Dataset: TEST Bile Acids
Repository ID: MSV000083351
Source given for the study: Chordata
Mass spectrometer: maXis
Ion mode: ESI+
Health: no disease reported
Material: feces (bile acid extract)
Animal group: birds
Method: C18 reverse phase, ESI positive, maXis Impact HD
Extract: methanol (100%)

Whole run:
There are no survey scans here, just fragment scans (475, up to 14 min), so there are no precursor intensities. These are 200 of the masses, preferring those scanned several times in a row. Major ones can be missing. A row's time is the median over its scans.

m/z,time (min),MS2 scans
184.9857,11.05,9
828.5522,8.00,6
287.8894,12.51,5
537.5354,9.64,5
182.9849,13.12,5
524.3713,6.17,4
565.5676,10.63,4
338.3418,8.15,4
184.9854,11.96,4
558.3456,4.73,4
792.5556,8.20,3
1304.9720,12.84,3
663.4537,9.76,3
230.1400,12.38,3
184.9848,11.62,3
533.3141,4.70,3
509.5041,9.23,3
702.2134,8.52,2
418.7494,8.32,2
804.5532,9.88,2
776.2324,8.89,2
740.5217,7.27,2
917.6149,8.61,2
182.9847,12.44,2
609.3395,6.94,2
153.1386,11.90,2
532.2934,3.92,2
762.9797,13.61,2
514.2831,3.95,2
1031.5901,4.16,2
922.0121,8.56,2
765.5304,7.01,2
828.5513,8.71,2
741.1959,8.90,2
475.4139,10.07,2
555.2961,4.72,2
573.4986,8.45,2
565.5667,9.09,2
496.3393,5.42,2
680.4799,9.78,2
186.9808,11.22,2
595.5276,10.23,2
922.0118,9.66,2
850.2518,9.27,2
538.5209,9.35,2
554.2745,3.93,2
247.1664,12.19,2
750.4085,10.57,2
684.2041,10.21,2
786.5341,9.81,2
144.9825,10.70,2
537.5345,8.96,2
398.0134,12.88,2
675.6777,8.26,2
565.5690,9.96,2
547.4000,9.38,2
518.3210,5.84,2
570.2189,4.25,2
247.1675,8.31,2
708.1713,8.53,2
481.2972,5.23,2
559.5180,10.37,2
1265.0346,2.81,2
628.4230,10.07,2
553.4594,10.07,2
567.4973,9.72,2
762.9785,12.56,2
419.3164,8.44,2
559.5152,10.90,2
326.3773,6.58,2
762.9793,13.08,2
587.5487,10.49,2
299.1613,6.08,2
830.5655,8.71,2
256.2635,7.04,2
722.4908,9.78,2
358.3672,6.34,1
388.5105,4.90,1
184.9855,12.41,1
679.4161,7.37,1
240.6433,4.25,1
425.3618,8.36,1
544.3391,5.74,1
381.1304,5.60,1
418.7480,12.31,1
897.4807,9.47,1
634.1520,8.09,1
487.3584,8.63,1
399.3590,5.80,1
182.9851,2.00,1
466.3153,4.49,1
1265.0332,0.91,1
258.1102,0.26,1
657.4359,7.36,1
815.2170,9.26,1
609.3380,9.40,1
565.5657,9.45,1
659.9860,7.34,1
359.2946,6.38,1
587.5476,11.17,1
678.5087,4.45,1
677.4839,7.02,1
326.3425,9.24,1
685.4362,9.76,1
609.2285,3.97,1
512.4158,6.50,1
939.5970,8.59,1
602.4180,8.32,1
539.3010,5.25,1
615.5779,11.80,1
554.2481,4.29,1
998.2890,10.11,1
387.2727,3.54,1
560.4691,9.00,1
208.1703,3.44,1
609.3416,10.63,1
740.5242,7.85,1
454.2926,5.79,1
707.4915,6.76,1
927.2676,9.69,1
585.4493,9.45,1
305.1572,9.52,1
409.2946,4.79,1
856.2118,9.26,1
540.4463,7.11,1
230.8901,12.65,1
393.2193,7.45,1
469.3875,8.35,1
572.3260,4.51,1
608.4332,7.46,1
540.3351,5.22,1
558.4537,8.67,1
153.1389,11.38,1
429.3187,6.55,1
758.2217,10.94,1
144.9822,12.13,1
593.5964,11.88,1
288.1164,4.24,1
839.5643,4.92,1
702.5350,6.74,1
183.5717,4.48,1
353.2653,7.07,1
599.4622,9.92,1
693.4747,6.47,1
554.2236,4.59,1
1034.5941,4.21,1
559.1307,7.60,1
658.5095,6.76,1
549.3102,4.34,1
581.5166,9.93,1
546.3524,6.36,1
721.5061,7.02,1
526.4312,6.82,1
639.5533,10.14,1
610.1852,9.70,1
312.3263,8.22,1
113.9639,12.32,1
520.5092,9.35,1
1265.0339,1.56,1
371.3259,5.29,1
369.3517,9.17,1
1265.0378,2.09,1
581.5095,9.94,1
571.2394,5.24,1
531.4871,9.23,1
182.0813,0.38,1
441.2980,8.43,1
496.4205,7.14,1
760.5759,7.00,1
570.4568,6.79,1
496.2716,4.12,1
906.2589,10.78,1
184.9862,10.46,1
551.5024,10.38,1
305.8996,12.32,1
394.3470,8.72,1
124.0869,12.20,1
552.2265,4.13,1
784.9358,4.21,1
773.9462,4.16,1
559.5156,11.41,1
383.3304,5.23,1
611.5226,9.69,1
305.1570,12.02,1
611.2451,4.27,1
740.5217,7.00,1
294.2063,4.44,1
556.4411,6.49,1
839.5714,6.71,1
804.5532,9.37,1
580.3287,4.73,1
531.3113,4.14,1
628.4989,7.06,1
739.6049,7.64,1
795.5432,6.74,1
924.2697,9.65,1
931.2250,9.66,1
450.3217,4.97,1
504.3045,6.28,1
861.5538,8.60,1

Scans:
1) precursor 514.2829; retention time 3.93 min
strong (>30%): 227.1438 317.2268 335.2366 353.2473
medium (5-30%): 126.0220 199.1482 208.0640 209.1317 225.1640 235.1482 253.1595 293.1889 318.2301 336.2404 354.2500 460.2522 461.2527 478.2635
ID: Likely 7-oxo-taurodeoxycholate, CC(CCC(=O)NCCS(=O)(=O)O)C1CCC2C3C(=O)CC4CC(O)CCC4(C)C3CC(O)C12C (C26H43NO7S, [M+H]+). (p = 0.70). Likely class: Steroids and steroid derivatives.
Assigned peaks: 126.0220 C2H8NO3S+; 199.1482 C15H19+; 208.0640 C7H14NO4S+ (piece *C(C)CCC(=O)NCCS(=O)(=O)O); 209.1317 C16H17+; 225.1640 C17H21+; 227.1438 C16H19O+; 235.1482 C18H19+; 253.1595 C18H21O+; 317.2268 C24H29+; 335.2366 C24H31O+; 353.2473 C24H33O2+; 460.2522 C26H38NO4S+ (loss of 3 H2O); 478.2635 C26H40NO5S+ (loss of 2 H2O)
Structure candidates for C26H43NO7S [M+H]+, most likely first: 7-oxo-taurodeoxycholate, CC(CCC(=O)NCCS(=O)(=O)O)C1CCC2C3C(=O)CC4CC(O)CCC4(C)C3CC(O)C12C: 70%; none of these: 30%

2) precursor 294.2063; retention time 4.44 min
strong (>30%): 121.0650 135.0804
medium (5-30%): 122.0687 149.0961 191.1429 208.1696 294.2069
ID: C17H27NO3, [M+H]+: Embutramide or an isomer (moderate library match). CCC(CC)(CNC(=O)CCCO)c1cccc(OC)c1. Belongs to Benzenoids > Benzene and substituted derivatives.
Assigned peaks: 121.0650 C8H9O+; 135.0804 C9H11O+; 149.0961 C10H13O+; 191.1429 C13H19O+; 208.1696 C13H22NO+ (loss of C4H6O2); 294.2069 C17H28NO3+ (precursor)

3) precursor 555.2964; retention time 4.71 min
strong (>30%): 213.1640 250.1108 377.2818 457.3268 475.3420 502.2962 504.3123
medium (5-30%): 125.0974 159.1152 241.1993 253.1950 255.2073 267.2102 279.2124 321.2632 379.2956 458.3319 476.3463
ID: C27H48NaO8S+; most likely C27H48O8S as [M+Na]+. No structure assigned. (p = 0.93). Likely class: Steroids and steroid derivatives.
Assigned peaks: 213.1640 C16H21+; 241.1993 C15H29S+; 253.1950 C19H25+; 267.2102 C20H27+; 279.2124 C16H32NaS+; 321.2632 C17H37O5+; 502.2962 C26H46O7S+•

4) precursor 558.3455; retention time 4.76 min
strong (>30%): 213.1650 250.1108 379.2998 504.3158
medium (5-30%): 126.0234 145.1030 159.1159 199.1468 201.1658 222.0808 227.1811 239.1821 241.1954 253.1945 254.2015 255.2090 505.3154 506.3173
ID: C29H52NO7S+; most likely C29H51NO7S as [M+H]+. No structure assigned. This scan alone may not settle the call. (p = 0.81).
Assigned peaks: 159.1159 C12H15+; 239.1821 C15H27S+; 241.1954 C18H25+; 250.1108 C10H20NO4S+; 253.1945 C19H25+; 379.2998 C27H39O+; 504.3158 C29H46NO4S+ (loss of 3 H2O)
Structure candidates for C29H51NO7S [M+H]+, most likely first: CC(CCC(O)C(C)C1CCC2C3CCC4CC(O)CCC4(C)C3CC(O)C12C)C(=O)NCCS(=O)(=O)O (in silico): 6%; CC(CCC(O)C(C)C1CCC2C3C(O)CC4CC(O)CCC4(C)C3CCC12C)C(=O)NCCS(=O)(=O)O (in silico): 4%; CC(CCCC(C)C1CCC2C3C(O)CC4CC(O)CCC4(C)C3CC(O)C12C)C(=O)NCCS(=O)(=O)O: 3%; none of these: 87%

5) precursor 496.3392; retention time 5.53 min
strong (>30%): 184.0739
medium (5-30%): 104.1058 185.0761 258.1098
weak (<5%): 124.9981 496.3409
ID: LPC 16:0, C24H50NO7P, [M+H]+; lysophosphatidylcholine by its class-specific fragments.
Assigned peaks: 184.0739 C5H15NO4P+; 258.1098 C8H21NO6P+; 496.3409 C24H51NO7P+ (precursor)

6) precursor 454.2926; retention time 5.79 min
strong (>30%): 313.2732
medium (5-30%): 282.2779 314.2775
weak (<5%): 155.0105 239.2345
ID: Lipid: LPE 16:0 (C21H44NO7P, [M+H]+).
Assigned peaks: 155.0105 C3H8O5P+; 313.2732 C19H37O3+

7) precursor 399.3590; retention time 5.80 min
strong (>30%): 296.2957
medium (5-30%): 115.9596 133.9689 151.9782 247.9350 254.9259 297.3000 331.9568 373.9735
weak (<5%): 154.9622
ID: [M+H]+ of C23H46N2O3; probably pendecamaine, CCCCCCCCCCCCCCCC(=O)NCCC[N+](C)(C)CC(=O)[O-] or a near isomer. (p = 0.74). Likely class: Carboxylic acids and derivatives. This scan alone may not settle the call.
Assigned peaks: 296.2957 C19H38NO+

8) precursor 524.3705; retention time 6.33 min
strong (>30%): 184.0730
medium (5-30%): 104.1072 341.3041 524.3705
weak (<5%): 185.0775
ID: Fragments are those of a lysophosphatidylcholine. Mass fits LPC 18:0, C26H54NO7P, as [M+H]+. Branching and the place of the chain on the backbone are not determined.
Assigned peaks: 104.1072 C5H14NO+; 184.0730 C5H15NO4P+; 341.3041 C21H41O3+; 524.3705 C26H55NO7P+ (precursor)

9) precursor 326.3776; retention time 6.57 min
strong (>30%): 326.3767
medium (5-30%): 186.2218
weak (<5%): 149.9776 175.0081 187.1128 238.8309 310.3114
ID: [M]+ of C22H48N; a weak lead is Didecyl-dimethylammonium, CCCCCCCCCC[N+](C)(C)CCCCCCCCCC or something close to it. (p = 0.62).
Assigned peaks: 186.2218 C12H28N+; 326.3767 C22H48N+ (precursor)

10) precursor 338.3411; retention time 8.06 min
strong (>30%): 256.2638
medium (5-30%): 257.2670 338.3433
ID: C22H44NO+; most likely C22H43NO as [M+H]+. No structure assigned. (p = 0.83). Likely class: Fatty Acyls. This scan alone may not settle the call.
Assigned peaks: 256.2638 C16H34NO+ (loss of C6H10); 338.3433 C22H44NO+ (precursor)

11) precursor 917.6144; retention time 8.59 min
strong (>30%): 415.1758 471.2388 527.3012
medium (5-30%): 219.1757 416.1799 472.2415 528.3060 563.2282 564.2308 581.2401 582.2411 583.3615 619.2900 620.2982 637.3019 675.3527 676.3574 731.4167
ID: Tentatively CC(C)(C)c1cc(CCC(=O)OCC(CO)(COC(=O)CCc2cc(C(C)(C)C)c(O)c(C(C)(C)C)c2)COC(=O)CCc2cc(C(C)(C)C)c(O)c(C(C)(C)C)c2)cc(C(C)(C)C)c1O (C56H84O10, [M+H]+). This scan alone may not settle the call. (p = 0.60).
Assigned peaks: 415.1758 C23H27O7+; 471.2388 C27H35O7+; 527.3012 C31H43O7+; 563.2282 C32H35O9+; 583.3615 C35H51O7+; 619.2900 C36H43O9+; 637.3019 C36H45O10+; 675.3527 C40H51O9+; 731.4167 C44H59O9+
Structure candidates for C56H84O10 [M+H]+, most likely first: CC(C)(C)c1cc(CCC(=O)OCC(CO)(COC(=O)CCc2cc(C(C)(C)C)c(O)c(C(C)(C)C)c2)COC(=O)CCc2cc(C(C)(C)C)c(O)c(C(C)(C)C)c2)cc(C(C)(C)C)c1O: 60%; none of these: 40%

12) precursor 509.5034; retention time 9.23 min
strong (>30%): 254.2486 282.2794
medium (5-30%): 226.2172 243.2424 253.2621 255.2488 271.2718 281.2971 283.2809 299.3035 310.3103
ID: [M+H]+ of C32H64N2O2; a weak lead is N-[2-(tetradecanoylamino)ethyl]hexadecanamide, CCCCCCCCCCCCCCCC(=O)NCCNC(=O)CCCCCCCCCCCCC or something close to it. (p = 0.50). Likely class: Fatty Acyls.
Assigned peaks: 226.2172 C14H28NO+; 243.2424 C14H31N2O+; 254.2486 C16H32NO+; 282.2794 C18H36NO+; 310.3103 C20H40NO+

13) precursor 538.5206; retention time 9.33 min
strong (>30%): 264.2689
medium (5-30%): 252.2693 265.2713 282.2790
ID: Cer 18:1;O2/16:0, C34H67NO3, [M+H]+; ceramide by its class-specific fragments.
Assigned peaks: 252.2693 C17H34N+; 264.2689 C18H34N+; 282.2790 C18H36NO+

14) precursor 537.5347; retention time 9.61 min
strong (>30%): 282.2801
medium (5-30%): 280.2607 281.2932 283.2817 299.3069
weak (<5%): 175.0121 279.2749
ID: C34H69N2O2+; most likely C34H68N2O2 as [M+H]+. No structure assigned. This scan alone may not settle the call. (p = 0.75).
Assigned peaks: 282.2801 C18H36NO+
Structure candidates for C34H68N2O2 [M+H]+, most likely first: N-[2-(hexadecanoylamino)ethyl]hexadecanamide, CCCCCCCCCCCCCCCC(=O)NCCNC(=O)CCCCCCCCCCCCCCC: 36%; none of these: 64%

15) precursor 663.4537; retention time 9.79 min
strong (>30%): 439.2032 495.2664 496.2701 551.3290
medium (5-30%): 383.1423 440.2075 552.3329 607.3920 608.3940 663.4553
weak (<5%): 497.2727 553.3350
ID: [M+H]+ of Tris(2,4-di-tert-butylphenyl)phosphate (C42H63O4P); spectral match. O=P(Oc1ccc(C(C)(C)C)cc1C(C)(C)C)(Oc1ccc(C(C)(C)C)cc1C(C)(C)C)Oc1ccc(C(C)(C)C)cc1C(C)(C)C.
Assigned peaks: 439.2032 C26H32O4P+; 495.2664 C30H40O4P+; 551.3290 C34H48O4P+; 607.3920 C38H56O4P+ (loss of C4H8); 663.4553 C42H64O4P+ (precursor)

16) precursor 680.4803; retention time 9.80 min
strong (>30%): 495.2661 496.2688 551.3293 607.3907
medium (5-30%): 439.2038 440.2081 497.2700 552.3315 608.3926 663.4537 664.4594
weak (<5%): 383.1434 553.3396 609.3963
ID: Elutes with scan 15, and the two masses fit one molecule, C42H63O4P, as [M+H]+ there and [M+NH4]+ here. Likely Tris(2,4-di-tert-butylphenyl)phosphate, CC(C)(C)c1ccc(OP(=O)(Oc2ccc(C(C)(C)C)cc2C(C)(C)C)Oc2ccc(C(C)(C)C)cc2C(C)(C)C)c(C(C)(C)C)c1 (C42H63O4P, [M+NH4]+). (p = 0.80).
Assigned peaks: 439.2038 C26H32O4P+; 495.2661 C30H40O4P+; 551.3293 C34H48O4P+; 607.3907 C38H56O4P+ (loss of C4H11N); 663.4537 C42H64O4P+ (loss of NH3)
Structure candidates for C42H63O4P [M+NH4]+, most likely first: Tris(2,4-di-tert-butylphenyl)phosphate, CC(C)(C)c1ccc(OP(=O)(Oc2ccc(C(C)(C)C)cc2C(C)(C)C)Oc2ccc(C(C)(C)C)cc2C(C)(C)C)c(C(C)(C)C)c1: 80%; none of these: 20%

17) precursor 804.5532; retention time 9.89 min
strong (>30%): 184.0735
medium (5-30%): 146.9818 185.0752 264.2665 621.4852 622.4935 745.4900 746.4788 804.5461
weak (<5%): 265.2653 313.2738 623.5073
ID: [M+H]+ of PC 38:7, C46H78NO8P. (p = 0.93).
Assigned peaks: 184.0735 C5H15NO4P+; 313.2738 C19H37O3+; 621.4852 C34H70O7P+; 804.5461 C46H79NO8P+ (precursor)

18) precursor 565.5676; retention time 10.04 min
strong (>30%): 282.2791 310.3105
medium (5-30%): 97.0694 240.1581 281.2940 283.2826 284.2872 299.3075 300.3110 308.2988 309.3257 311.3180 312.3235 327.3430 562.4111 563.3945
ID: [M+H]+ of C36H72N2O2; a weak lead is N-[2-(hexadecanoylamino)ethyl]octadecanamide, CCCCCCCCCCCCCCCCCC(=O)NCCNC(=O)CCCCCCCCCCCCCCC or something close to it. This scan alone may not settle the call. (p = 0.56).
Assigned peaks: 282.2791 C18H36NO+; 309.3257 C20H41N2+; 310.3105 C20H40NO+

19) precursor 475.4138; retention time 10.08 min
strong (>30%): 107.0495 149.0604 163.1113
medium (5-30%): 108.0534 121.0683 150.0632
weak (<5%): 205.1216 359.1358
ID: [M+H]+ of C31H54O3; a weak lead is octadecyl 3-(3-tert-butyl-4-hydroxyphenyl)propanoate, CCCCCCCCCCCCCCCCCCOC(=O)CCc1ccc(O)c(C(C)(C)C)c1 or something close to it. (p = 0.69). Likely class: Fatty Acyls.
Assigned peaks: 107.0495 C7H7O+; 149.0604 C9H9O2+; 163.1113 C11H15O+; 205.1216 C13H17O2+

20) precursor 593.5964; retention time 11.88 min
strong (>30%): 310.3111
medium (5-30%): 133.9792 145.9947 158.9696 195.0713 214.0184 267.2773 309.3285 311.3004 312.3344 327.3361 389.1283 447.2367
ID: [M+H]+ of C38H76N2O2; a weak lead is CCCCCCCCCCCCCCCCCC(=O)NCCNC(=O)CCCCCCCCCCCCCCCCC or something close to it. This scan alone may not settle the call. (p = 0.59).
Assigned peaks: 310.3111 C20H40NO+; 327.3361 C20H43N2O+

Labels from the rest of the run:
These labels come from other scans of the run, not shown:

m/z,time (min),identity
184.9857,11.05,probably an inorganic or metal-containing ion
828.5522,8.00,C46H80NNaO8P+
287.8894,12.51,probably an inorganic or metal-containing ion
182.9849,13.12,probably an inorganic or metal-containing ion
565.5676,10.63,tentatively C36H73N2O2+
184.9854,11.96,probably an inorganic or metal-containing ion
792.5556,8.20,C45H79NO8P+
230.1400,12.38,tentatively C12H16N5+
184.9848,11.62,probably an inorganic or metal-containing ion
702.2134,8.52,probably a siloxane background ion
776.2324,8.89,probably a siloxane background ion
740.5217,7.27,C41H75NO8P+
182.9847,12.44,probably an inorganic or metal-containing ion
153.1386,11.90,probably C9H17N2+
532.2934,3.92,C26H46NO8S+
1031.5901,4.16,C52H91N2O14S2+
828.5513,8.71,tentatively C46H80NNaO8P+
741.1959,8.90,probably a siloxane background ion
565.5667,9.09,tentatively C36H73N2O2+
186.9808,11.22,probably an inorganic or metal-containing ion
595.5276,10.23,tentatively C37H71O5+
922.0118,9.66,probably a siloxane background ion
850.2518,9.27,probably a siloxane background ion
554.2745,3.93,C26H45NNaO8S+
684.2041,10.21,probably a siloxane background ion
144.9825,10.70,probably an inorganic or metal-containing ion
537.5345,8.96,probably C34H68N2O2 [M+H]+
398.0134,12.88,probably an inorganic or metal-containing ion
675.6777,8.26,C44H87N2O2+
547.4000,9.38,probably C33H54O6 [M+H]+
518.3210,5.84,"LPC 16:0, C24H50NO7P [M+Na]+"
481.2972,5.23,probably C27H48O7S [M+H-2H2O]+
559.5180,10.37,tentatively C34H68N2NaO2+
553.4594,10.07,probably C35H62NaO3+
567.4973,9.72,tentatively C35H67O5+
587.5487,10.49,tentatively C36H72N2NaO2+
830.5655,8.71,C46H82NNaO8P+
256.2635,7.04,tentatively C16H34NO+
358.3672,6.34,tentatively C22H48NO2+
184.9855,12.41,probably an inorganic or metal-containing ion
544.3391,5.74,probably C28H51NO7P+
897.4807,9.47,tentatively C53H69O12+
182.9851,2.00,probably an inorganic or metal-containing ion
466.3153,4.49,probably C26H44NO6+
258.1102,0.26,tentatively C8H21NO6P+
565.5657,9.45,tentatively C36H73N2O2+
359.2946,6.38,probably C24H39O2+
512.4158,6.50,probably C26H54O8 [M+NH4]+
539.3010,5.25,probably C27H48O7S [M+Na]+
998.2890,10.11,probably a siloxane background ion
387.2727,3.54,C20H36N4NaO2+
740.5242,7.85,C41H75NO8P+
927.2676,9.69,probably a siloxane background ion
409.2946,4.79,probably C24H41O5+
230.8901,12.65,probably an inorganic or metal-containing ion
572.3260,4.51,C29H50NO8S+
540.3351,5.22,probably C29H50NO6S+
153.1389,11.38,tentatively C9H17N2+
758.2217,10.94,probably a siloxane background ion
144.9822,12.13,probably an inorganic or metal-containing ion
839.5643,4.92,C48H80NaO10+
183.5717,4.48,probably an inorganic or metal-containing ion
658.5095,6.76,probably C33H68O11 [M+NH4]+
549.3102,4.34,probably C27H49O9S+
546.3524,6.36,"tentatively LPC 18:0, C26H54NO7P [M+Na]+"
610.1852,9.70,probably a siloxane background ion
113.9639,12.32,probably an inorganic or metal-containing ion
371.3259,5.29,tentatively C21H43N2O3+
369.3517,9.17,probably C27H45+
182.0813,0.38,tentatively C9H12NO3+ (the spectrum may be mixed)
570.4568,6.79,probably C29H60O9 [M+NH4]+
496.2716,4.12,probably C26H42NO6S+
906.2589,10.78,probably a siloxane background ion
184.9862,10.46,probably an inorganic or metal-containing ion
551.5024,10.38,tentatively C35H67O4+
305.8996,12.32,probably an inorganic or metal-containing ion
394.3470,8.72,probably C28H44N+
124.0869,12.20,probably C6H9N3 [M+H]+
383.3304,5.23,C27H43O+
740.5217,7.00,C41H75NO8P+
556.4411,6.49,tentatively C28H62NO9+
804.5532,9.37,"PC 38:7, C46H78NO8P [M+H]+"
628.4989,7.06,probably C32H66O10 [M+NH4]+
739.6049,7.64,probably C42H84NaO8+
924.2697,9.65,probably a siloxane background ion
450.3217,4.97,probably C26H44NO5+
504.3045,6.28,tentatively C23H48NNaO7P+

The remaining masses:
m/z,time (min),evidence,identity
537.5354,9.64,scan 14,probably C34H68N2O2 [M+H]+
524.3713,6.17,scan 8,"LPC 18:0, C26H54NO7P [M+H]+"
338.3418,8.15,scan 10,probably C22H43NO [M+H]+
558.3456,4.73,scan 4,probably C29H51NO7S [M+H]+
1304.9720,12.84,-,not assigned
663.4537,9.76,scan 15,"putatively Tris(2,4-di-tert-butylphenyl)phosphate, C42H63O4P [M+H]+, usually a lab contaminant"
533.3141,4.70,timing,probably [M+H]+ of the molecule that gives 555.2961 (C27H48O8S)
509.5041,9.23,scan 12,"tentatively N-[2-(tetradecanoylamino)ethyl]hexadecanamide or an isomer, C32H64N2O2 [M+H]+, usually a lab contaminant"
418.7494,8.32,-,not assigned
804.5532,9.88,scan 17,"PC 38:7, C46H78NO8P [M+H]+"
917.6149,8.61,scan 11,"tentatively CC(C)(C)c1cc(CCC(=O)OCC(CO)(COC(=O)CCc2cc(C(C)(C)C)c(O)c(C(C)(C)C)c2)COC(=O)CCc2cc(C(C)(C)C)c(O)c(C(C)(C)C)c2)cc(C(C)(C)C)c1O, C56H84O10 [M+H]+, usually a lab contaminant"
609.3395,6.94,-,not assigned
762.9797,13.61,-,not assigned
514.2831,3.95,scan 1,"likely 7-oxo-taurodeoxycholate, C26H43NO7S [M+H]+"
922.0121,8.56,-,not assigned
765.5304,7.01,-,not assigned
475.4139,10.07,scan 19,"tentatively octadecyl 3-(3-tert-butyl-4-hydroxyphenyl)propanoate or an isomer, C31H54O3 [M+H]+, usually a lab contaminant"
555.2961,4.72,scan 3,probably C27H48O8S [M+Na]+
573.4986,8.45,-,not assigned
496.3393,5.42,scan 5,"LPC 16:0, C24H50NO7P [M+H]+"
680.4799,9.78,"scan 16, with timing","probably [M+NH4]+ of the molecule that gives 663.4537 (putatively Tris(2,4-di-tert-butylphenyl)phosphate), usually a lab contaminant"
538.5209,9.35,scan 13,"Cer 18:1;O2/16:0, C34H67NO3 [M+H]+"
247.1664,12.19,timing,probably [2M+H]+ of the molecule that gives 124.0869 (C6H9N3)
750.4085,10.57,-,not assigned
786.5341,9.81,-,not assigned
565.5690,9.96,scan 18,"tentatively N-[2-(hexadecanoylamino)ethyl]octadecanamide or an isomer, C36H72N2O2 [M+H]+, usually a lab contaminant"
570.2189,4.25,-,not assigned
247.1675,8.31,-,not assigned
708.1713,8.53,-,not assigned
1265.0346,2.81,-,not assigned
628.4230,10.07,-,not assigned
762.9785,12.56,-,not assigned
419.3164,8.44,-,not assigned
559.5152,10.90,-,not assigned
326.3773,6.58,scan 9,"tentatively Didecyl-dimethylammonium or an isomer, C22H48N [M]+, usually a lab contaminant"
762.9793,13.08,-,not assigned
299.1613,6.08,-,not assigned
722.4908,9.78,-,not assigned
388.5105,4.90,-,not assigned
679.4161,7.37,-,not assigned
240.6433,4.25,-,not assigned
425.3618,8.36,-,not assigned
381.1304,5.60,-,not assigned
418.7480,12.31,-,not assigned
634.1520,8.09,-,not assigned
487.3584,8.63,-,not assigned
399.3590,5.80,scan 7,"likely pendecamaine or an isomer, C23H46N2O3 [M+H]+, usually a lab contaminant"
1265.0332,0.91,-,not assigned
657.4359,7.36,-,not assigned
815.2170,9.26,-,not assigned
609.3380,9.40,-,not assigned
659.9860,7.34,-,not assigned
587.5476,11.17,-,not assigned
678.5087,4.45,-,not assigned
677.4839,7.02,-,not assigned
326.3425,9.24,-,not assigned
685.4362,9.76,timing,"probably [M+Na]+ of the molecule that gives 663.4537 (putatively Tris(2,4-di-tert-butylphenyl)phosphate), usually a lab contaminant"
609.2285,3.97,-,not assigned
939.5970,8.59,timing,"probably [M+Na]+ of the molecule that gives 917.6149 (C56H84O10), usually a lab contaminant"
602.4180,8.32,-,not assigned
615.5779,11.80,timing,"probably [M+Na]+ of the molecule that gives 593.5964 (C38H76N2O2), usually a lab contaminant"
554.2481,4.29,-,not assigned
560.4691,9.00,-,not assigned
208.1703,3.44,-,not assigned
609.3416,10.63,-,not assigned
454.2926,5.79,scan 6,"LPE 16:0, C21H44NO7P [M+H]+"
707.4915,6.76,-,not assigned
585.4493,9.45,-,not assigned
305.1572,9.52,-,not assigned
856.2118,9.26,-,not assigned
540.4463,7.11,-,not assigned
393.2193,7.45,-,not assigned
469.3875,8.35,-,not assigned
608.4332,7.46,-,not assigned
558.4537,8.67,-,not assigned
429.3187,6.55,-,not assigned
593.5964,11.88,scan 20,"tentatively CCCCCCCCCCCCCCCCCC(=O)NCCNC(=O)CCCCCCCCCCCCCCCCC or an isomer, C38H76N2O2 [M+H]+, usually a lab contaminant"
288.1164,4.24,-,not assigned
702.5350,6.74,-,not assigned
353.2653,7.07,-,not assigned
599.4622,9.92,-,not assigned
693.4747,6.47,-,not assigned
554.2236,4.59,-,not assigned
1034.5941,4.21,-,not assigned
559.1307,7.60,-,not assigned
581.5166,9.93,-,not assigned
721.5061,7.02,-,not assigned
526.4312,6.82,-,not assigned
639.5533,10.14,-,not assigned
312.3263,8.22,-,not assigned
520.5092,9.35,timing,probably [M+H-H2O]+ of the molecule that gives 538.5209 (Cer 18:1;O2/16:0)
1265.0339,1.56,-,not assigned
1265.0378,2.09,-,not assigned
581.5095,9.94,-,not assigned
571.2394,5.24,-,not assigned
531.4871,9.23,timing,"probably [M+Na]+ of the molecule that gives 509.5041 (C32H64N2O2), usually a lab contaminant"
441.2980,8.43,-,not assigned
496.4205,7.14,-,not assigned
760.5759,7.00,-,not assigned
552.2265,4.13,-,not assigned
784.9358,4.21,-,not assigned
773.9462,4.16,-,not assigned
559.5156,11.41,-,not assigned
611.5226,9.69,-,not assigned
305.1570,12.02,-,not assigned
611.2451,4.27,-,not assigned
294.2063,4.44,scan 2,"tentatively Embutramide or an isomer, C17H27NO3 [M+H]+"
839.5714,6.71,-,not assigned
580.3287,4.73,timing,probably [M+Na]+ of the molecule that gives 558.3456 (C29H51NO7S)
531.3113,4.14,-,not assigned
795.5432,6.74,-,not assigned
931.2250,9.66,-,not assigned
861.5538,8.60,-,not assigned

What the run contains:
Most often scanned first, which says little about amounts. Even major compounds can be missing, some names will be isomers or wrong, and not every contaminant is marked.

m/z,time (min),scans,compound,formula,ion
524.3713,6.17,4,LPC 18:0,C26H54NO7P,[M+H]+
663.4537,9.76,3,"putatively Tris(2,4-di-tert-butylphenyl)phosphate, usually a lab contaminant",C42H63O4P,[M+H]+
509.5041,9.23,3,"tentatively N-[2-(tetradecanoylamino)ethyl]hexadecanamide or an isomer, usually a lab contaminant",C32H64N2O2,[M+H]+
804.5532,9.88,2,PC 38:7,C46H78NO8P,[M+H]+
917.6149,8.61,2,"tentatively CC(C)(C)c1cc(CCC(=O)OCC(CO)(COC(=O)CCc2cc(C(C)(C)C)c(O)c(C(C)(C)C)c2)COC(=O)CCc2cc(C(C)(C)C)c(O)c(C(C)(C)C)c2)cc(C(C)(C)C)c1O, usually a lab contaminant",C56H84O10,[M+H]+
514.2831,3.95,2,likely 7-oxo-taurodeoxycholate,C26H43NO7S,[M+H]+
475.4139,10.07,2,"tentatively octadecyl 3-(3-tert-butyl-4-hydroxyphenyl)propanoate or an isomer, usually a lab contaminant",C31H54O3,[M+H]+
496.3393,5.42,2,LPC 16:0,C24H50NO7P,[M+H]+
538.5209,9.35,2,Cer 18:1;O2/16:0,C34H67NO3,[M+H]+
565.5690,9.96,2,"tentatively N-[2-(hexadecanoylamino)ethyl]octadecanamide or an isomer, usually a lab contaminant",C36H72N2O2,[M+H]+
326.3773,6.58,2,"tentatively Didecyl-dimethylammonium or an isomer, usually a lab contaminant",C22H48N,[M]+
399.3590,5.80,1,"likely pendecamaine or an isomer, usually a lab contaminant",C23H46N2O3,[M+H]+
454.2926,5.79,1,LPE 16:0,C21H44NO7P,[M+H]+
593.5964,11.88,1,"tentatively CCCCCCCCCCCCCCCCCC(=O)NCCNC(=O)CCCCCCCCCCCCCCCCC or an isomer, usually a lab contaminant",C38H76N2O2,[M+H]+
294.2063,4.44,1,tentatively Embutramide or an isomer,C17H27NO3,[M+H]+